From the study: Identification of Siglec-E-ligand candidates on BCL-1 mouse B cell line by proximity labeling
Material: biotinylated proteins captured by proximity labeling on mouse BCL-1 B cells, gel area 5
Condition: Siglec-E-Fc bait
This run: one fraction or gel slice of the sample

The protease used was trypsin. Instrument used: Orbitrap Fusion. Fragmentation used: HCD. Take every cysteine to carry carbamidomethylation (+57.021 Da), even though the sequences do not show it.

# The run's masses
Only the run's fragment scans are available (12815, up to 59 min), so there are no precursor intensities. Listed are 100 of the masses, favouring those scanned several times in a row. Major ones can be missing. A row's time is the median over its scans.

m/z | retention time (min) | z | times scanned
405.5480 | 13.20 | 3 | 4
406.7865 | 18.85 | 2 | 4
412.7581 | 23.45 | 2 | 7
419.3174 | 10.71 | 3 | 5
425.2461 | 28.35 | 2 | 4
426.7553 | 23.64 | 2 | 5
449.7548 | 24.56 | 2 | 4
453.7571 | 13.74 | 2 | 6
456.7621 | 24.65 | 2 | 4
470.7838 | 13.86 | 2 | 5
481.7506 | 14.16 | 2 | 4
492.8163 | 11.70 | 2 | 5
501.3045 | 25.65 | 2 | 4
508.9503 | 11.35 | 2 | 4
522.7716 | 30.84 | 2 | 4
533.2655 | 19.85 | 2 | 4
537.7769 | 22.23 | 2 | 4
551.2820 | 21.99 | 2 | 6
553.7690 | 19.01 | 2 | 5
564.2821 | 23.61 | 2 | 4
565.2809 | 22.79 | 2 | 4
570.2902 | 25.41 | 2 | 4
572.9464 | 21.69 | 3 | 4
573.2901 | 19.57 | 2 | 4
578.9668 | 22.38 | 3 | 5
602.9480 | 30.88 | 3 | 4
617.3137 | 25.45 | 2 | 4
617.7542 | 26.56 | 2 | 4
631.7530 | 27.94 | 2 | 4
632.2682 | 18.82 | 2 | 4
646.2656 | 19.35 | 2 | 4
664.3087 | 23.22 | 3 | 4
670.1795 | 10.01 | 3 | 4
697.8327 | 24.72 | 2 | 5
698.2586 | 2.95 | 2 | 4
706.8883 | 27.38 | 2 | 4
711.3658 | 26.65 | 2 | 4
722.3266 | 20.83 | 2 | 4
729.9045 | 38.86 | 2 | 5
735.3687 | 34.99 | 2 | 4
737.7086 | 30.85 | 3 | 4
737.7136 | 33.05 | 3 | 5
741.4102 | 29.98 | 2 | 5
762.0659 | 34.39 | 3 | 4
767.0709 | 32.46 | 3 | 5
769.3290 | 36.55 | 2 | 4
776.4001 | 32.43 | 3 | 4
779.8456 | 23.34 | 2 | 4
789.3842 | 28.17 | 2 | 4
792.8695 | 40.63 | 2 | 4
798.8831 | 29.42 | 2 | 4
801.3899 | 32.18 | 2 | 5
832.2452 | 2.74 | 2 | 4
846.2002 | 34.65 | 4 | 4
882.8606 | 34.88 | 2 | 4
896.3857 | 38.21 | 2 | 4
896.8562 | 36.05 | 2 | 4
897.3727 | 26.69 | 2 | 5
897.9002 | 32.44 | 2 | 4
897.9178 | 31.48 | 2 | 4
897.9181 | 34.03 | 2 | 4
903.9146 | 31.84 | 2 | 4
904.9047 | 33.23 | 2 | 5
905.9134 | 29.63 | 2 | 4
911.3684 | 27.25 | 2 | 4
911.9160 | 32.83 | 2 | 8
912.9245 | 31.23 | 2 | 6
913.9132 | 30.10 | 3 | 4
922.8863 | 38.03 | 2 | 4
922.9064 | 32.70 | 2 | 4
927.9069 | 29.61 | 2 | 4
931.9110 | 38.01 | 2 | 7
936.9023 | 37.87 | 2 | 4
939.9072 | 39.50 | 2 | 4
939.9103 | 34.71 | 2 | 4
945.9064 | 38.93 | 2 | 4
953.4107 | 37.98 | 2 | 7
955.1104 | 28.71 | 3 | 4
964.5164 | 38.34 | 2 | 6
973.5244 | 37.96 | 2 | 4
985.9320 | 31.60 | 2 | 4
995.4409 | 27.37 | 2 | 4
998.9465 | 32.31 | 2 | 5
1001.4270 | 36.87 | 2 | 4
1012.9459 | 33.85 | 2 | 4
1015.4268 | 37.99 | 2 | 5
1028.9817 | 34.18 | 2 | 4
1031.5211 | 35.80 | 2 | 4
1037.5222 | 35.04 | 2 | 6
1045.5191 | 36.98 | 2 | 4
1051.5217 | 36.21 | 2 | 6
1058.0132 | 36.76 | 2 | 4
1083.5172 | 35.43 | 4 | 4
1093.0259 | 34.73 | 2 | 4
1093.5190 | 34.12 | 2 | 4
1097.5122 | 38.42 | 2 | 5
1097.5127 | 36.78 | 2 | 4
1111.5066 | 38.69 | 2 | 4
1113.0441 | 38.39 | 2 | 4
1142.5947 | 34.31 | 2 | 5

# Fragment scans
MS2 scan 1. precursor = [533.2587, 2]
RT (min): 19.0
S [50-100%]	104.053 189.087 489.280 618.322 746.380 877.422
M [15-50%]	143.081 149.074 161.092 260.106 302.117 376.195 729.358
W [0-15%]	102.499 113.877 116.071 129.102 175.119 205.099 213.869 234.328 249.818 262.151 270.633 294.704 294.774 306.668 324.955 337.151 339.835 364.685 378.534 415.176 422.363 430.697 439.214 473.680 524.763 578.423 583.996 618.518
Potential peptides:
#1 STMQELNSR, very strong
Peak assignments:
746.380 → y6
618.322 → y5
877.422 → y7
104.053 → imm. M
189.087 → b2
489.280 → y4
161.092 → a2
376.195 → y3
260.106 → internal MQ
302.117 → b3-H2O
729.358 → y6-NH3
439.214 → y7(2+)
364.685 → y6-H2O(2+)
262.151 → y2
430.697 → y7-NH3(2+)
175.119 → y1

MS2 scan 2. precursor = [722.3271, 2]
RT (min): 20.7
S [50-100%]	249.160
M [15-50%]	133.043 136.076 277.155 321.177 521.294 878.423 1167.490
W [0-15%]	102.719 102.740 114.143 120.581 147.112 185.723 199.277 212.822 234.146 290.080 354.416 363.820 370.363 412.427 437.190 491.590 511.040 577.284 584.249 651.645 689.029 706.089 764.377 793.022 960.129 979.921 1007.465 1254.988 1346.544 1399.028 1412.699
Potential peptides:
#1 YICENQDSISSK, very strong
Peak assignments:
249.160 → a2
1167.490 → y10
136.076 → imm. Y
321.177 → y3
878.423 → y8
277.155 → b2
133.043 → imm. C(cam)
521.294 → y5
1007.465 → y9
290.080 → internal CE
584.249 → y10(2+)
437.190 → b3
764.377 → y7
234.146 → y2
147.112 → y1

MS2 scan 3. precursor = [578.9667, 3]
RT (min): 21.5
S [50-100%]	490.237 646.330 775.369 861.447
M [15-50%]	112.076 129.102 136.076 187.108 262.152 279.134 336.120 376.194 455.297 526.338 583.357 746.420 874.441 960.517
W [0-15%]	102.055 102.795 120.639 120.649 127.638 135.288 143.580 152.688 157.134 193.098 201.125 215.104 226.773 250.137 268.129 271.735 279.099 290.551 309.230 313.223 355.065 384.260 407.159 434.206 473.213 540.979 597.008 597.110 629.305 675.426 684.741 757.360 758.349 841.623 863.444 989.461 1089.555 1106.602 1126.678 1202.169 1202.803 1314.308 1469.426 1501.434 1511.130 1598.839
Potential peptides:
#1 KALAAAGYDVEK[Formyl]NNSR, strong
Peak assignments:
646.330 → y5
861.447 → b9
775.369 → y6
490.237 → y4
136.076 → imm. Y
583.357 → b7
526.338 → b6
874.441 → y7
262.152 → y2
376.194 → y3
746.420 → b8
960.517 → b10
187.108 → internal DV-CO
336.120 → internal GYD
455.297 → b5
757.360 → y6-H2O
758.349 → y6-NH3
989.461 → y8
102.055 → imm. E
407.159 → internal AGYD
384.260 → b4
473.213 → y4-NH3
279.099 → internal YD
629.305 → y5-NH3
313.223 → b3
1089.555 → b11
215.104 → internal DV

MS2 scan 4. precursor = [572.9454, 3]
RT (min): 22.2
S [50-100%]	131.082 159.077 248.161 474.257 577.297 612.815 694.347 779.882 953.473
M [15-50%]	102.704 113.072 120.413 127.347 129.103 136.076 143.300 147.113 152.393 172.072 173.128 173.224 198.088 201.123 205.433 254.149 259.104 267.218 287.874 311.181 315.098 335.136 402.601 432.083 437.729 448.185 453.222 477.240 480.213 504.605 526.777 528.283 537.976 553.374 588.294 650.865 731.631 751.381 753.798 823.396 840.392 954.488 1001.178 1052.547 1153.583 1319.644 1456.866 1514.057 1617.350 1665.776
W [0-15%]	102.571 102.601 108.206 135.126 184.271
Potential peptides:
#1 ASGNYATVIS[Formyl]HNPETK, strong
Peak assignments:
159.077 → b2
131.082 → a2
612.815 → y11(2+)
248.161 → y2
953.473 → y8
779.882 → y14(2+)
694.347 → y12(2+)
577.297 → y10(2+)
474.257 → y4
136.076 → imm. Y
840.392 → y7
198.088 → b3-H2O
335.136 → internal GNY
823.396 → y15(2+)
259.104 → internal SGN
526.777 → y9(2+)
1153.583 → y10
129.103 → y1-H2O
477.240 → y8(2+)
588.294 → y5
173.128 → internal TV-CO
201.123 → internal TV
1052.547 → y9
147.113 → y1
172.072 → internal GN

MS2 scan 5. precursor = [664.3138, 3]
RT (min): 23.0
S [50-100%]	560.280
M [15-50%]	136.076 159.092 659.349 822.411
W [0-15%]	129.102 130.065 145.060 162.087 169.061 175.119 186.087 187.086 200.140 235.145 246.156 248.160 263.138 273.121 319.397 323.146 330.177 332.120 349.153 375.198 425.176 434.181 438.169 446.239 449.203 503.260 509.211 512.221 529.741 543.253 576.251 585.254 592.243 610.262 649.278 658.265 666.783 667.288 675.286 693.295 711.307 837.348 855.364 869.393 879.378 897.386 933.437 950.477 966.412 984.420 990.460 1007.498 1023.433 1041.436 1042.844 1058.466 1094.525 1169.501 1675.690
Potential peptides:
#1 NAHS[Formyl]ATTWSGQYVGGAEAR, strong
Peak assignments:
560.280 → y6
659.349 → y7
822.411 → y8
136.076 → imm. Y
159.092 → imm. W
503.260 → y5
1169.501 → b11
693.295 → b7-H2O
246.156 → y2
711.307 → b7
897.386 → b8
186.087 → b2
235.145 → internal YV-CO
273.121 → internal SGQ
1007.498 → y10
879.378 → b8-H2O
984.420 → b9
145.060 → internal SG
610.262 → b6
950.477 → y9
667.288 → b12(2+) isotope
263.138 → internal YV
1094.525 → y11
512.221 → b10-H2O(2+)
349.153 → internal GQY
323.146 → b3
375.198 → y3
175.119 → y1
1023.433 → b10-H2O
666.783 → b12(2+)
446.239 → y4
592.243 → b6-H2O
990.460 → y10-NH3
449.203 → b8(2+)
1041.436 → b10
509.211 → b5
576.251 → b11-H2O(2+)
869.393 → a8
966.412 → b9-H2O
543.253 → y6-NH3
330.177 → y7(2+)
585.254 → b11(2+)
658.265 → b12-NH3(2+)
438.169 → b4
169.061 → b2-NH3
933.437 → y9-NH3
425.176 → internal HS[Formyl]AT

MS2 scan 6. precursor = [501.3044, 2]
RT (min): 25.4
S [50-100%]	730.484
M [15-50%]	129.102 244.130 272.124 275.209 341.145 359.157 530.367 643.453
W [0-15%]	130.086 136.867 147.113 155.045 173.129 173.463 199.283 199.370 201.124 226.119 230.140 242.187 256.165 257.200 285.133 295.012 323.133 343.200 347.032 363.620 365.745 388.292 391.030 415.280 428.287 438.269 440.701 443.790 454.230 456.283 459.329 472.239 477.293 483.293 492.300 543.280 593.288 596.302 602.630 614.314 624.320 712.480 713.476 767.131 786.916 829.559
Potential peptides:
#1 [Formyl]-SGVSLAALKK, strong
Peak assignments:
730.484 → y7
244.130 → a3
530.367 → y5
272.124 → b3
341.145 → b4-H2O
643.453 → y6
359.157 → b4
129.102 → y1-H2O
275.209 → y2
365.745 → y7(2+)
147.113 → y1
459.329 → y4
543.280 → b6
454.230 → b5-H2O
343.200 → internal SLAA
388.292 → y3
415.280 → y8(2+)
614.314 → b7
173.129 → internal SL-CO
201.124 → internal SL
130.086 → y1-NH3
256.165 → internal LAA
472.239 → b5
242.187 → internal LK
257.200 → y2-H2O
596.302 → b7-H2O
443.790 → y9(2+)
829.559 → y8
492.300 → precursor-H2O(2+)
155.045 → b2-H2O

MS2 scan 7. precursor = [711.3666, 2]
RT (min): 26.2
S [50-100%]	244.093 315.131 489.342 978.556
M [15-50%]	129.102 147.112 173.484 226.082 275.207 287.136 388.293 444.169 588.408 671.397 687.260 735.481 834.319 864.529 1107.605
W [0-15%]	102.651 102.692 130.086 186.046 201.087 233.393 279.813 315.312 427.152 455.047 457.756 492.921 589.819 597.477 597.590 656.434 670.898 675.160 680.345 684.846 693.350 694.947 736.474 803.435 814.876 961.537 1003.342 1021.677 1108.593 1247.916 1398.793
Potential peptides:
#1 [Formyl]-TNAENEFVTIKK, strong
Peak assignments:
315.131 → b3
244.093 → b2
978.556 → y8
489.342 → y4
275.207 → y2
1107.605 → y9
226.082 → b2-H2O
687.260 → b6
129.102 → y1-H2O
147.112 → y1
388.293 → y3
735.481 → y6
287.136 → a3
444.169 → b4
864.529 → y7
588.408 → y5
834.319 → b7
130.086 → y1-NH3
589.819 → y10(2+)
961.537 → y8-NH3
427.152 → b4-NH3
201.087 → internal AE

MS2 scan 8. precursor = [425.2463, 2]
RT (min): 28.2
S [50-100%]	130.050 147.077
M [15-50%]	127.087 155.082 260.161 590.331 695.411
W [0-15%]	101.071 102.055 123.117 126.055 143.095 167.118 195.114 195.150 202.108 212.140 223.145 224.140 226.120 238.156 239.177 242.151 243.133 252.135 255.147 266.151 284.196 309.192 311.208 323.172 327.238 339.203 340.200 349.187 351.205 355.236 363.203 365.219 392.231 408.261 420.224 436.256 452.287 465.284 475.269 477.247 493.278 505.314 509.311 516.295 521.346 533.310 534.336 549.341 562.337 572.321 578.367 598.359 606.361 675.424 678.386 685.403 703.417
Potential peptides:
#1 GPPPAGLLQ, very strong
Peak assignments:
147.077 → y1
130.050 → y1-NH3
127.087 → a2
155.082 → b2
260.161 → y2
695.411 → y7
590.331 → b7
572.321 → b7-H2O
436.256 → internal PPAGL
477.247 → b6
252.135 → b3
339.203 → internal PAGL
420.224 → b5
549.341 → internal PPAGLL
598.359 → y6
323.172 → internal PPAG
363.203 → internal PPPA
226.120 → internal PAG
703.417 → b8
562.337 → a7
195.114 → internal PP
266.151 → internal PPA
533.310 → internal PPPAGL
243.133 → y2-NH3
452.287 → internal PAGLL
242.151 → y2-H2O
675.424 → a8
349.187 → b4
685.403 → b8-H2O
167.118 → internal PP-CO
392.231 → a5
101.071 → imm. Q
284.196 → internal GLL
224.140 → a3
678.386 → y7-NH3
355.236 → y3-H2O

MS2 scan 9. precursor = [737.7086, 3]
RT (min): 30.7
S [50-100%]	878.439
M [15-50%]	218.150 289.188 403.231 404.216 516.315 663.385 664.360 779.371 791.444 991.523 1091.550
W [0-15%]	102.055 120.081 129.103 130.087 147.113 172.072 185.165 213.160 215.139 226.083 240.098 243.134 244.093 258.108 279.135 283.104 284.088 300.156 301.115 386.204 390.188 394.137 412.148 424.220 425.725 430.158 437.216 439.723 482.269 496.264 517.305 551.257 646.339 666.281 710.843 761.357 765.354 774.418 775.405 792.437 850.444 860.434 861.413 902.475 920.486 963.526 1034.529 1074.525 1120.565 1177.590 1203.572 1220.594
Potential peptides:
#1 LGEHNIDVLEGNEQFINAAK, very strong
Peak assignments:
878.439 → b8
779.371 → b7
663.385 → y6
991.523 → b9
403.231 → y4
516.315 → y5
791.444 → y7
218.150 → y2
1091.550 → y10
289.188 → y3
1120.565 → b10
243.134 → internal LE
147.113 → y1
390.188 → b7(2+)
439.723 → b8(2+)
551.257 → b5
920.486 → y8
301.115 → internal EGN
774.418 → y7-NH3
850.444 → a8
1074.525 → y10-NH3
283.104 → internal EGN-H2O
1220.594 → y11
710.843 → b13(2+)
1203.572 → y11-NH3
172.072 → internal GN
102.055 → imm. E
1034.529 → y9
437.216 → b4
1177.590 → b11
129.103 → y1-H2O
244.093 → internal NE
386.204 → y4-NH3
861.413 → b8-NH3
130.087 → y1-NH3
860.434 → b8-H2O
215.139 → internal LE-CO
496.264 → b9(2+)
300.156 → b3
761.357 → b7-H2O
430.158 → internal EGNE
902.475 → y8-H2O
240.098 → internal EQ-H2O
120.081 → imm. F
963.526 → a9
185.165 → internal VL-CO
213.160 → internal VL
646.339 → b6-H2O
258.108 → internal EQ
226.083 → internal NE-H2O

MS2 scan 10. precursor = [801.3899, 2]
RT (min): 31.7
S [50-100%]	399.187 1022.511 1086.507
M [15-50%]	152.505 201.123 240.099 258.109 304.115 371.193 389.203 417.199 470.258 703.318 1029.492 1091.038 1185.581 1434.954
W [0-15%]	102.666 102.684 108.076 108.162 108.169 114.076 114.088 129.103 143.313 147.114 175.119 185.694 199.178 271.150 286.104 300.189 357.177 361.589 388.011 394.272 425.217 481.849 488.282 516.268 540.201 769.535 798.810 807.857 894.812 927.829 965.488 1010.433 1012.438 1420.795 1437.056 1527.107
Potential peptides:
#1 [Formyl]-TSSLVGPTQSFFM[Oxidation]R, very weak
Peak assignments:
1086.507 → y9
1022.511 → y9-CH4SO
399.187 → b4-H2O
1029.492 → y8
417.199 → b4
389.203 → a4
1185.581 → y10
304.115 → b3
703.318 → y5
516.268 → b5
286.104 → b3-H2O
965.488 → y8-CH4SO
175.119 → y1

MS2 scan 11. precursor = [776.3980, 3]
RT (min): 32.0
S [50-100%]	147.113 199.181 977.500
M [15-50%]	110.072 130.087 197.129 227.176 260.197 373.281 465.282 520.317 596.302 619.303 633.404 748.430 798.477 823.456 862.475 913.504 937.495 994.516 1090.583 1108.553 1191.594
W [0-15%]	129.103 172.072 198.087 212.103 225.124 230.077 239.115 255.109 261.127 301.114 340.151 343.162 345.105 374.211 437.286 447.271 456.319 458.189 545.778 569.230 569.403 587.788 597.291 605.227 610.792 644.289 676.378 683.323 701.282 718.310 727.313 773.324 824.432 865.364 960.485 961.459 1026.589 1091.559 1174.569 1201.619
Potential peptides:
#1 IITHPNFNGNT[Formyl]LDNDIM[Oxidation]LIK, strong
Peak assignments:
977.500 → y8
147.113 → y1
199.181 → a2
862.475 → y7
913.504 → y8-CH4SO
130.087 → y1-NH3
227.176 → b2
520.317 → y4
465.282 → b4
633.404 → y5
994.516 → b9
260.197 → y2
373.281 → y3
619.303 → b11(2+)
823.456 → b7
937.495 → b8
1108.553 → b10
1090.583 → y9
748.430 → y6
798.477 → y7-CH4SO
110.072 → imm. H
456.319 → y4-CH4SO
239.115 → internal TH
129.103 → y1-H2O
374.211 → internal IM[Oxidation]L
960.485 → y8-NH3
437.286 → a4
676.378 → b6
1201.619 → y10-H2O
261.127 → internal IM[Oxidation]
1026.589 → y9-CH4SO
610.792 → b11-NH3(2+)
345.105 → internal DND
458.189 → internal LDND
447.271 → b4-H2O
212.103 → internal PN
569.403 → y5-CH4SO
172.072 → internal NG
230.077 → internal DN
545.778 → b10-H2O(2+)
343.162 → internal LDN
301.114 → internal GNT[Formyl]

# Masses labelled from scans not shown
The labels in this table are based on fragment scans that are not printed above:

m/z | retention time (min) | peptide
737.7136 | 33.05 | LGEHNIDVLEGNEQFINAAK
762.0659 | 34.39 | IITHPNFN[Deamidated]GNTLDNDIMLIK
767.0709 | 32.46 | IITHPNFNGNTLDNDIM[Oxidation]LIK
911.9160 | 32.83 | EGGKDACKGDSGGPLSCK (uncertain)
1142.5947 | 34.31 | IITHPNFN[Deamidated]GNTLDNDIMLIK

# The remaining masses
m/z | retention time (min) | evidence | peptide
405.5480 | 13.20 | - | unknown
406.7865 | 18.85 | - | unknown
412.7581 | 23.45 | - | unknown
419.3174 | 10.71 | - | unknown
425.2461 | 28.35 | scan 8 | GPPPAGLLQ
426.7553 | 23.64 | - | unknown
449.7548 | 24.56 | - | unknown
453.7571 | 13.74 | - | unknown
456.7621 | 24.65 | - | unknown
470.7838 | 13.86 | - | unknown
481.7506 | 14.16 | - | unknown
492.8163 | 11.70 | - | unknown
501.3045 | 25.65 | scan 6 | [Formyl]-SGVSLAALKK
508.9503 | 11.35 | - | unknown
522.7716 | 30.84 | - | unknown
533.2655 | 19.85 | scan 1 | STMQELNSR
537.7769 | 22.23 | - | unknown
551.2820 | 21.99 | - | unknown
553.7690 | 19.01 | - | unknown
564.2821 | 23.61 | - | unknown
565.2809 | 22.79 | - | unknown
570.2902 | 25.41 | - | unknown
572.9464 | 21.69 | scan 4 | ASGNYATVIS[Formyl]HNPETK
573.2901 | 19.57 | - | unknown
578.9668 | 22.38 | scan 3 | KALAAAGYDVEK[Formyl]NNSR
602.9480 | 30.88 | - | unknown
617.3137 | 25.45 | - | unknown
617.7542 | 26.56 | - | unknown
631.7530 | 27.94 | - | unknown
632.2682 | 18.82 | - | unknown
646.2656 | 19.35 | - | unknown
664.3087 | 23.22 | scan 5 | NAHS[Formyl]ATTWSGQYVGGAEAR
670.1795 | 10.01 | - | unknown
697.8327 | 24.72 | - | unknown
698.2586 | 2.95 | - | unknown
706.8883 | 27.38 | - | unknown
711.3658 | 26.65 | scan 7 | [Formyl]-TNAENEFVTIKK
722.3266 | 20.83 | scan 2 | YICENQDSISSK
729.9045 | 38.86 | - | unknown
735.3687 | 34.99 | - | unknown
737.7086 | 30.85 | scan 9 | LGEHNIDVLEGNEQFINAAK
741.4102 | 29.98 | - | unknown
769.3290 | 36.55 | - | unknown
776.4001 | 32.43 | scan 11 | IITHPNFNGNT[Formyl]LDNDIM[Oxidation]LIK
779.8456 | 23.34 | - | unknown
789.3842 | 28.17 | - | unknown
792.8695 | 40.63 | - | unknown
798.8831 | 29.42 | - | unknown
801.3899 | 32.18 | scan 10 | [Formyl]-TSSLVGPTQSFFM[Oxidation]R (only a guess)
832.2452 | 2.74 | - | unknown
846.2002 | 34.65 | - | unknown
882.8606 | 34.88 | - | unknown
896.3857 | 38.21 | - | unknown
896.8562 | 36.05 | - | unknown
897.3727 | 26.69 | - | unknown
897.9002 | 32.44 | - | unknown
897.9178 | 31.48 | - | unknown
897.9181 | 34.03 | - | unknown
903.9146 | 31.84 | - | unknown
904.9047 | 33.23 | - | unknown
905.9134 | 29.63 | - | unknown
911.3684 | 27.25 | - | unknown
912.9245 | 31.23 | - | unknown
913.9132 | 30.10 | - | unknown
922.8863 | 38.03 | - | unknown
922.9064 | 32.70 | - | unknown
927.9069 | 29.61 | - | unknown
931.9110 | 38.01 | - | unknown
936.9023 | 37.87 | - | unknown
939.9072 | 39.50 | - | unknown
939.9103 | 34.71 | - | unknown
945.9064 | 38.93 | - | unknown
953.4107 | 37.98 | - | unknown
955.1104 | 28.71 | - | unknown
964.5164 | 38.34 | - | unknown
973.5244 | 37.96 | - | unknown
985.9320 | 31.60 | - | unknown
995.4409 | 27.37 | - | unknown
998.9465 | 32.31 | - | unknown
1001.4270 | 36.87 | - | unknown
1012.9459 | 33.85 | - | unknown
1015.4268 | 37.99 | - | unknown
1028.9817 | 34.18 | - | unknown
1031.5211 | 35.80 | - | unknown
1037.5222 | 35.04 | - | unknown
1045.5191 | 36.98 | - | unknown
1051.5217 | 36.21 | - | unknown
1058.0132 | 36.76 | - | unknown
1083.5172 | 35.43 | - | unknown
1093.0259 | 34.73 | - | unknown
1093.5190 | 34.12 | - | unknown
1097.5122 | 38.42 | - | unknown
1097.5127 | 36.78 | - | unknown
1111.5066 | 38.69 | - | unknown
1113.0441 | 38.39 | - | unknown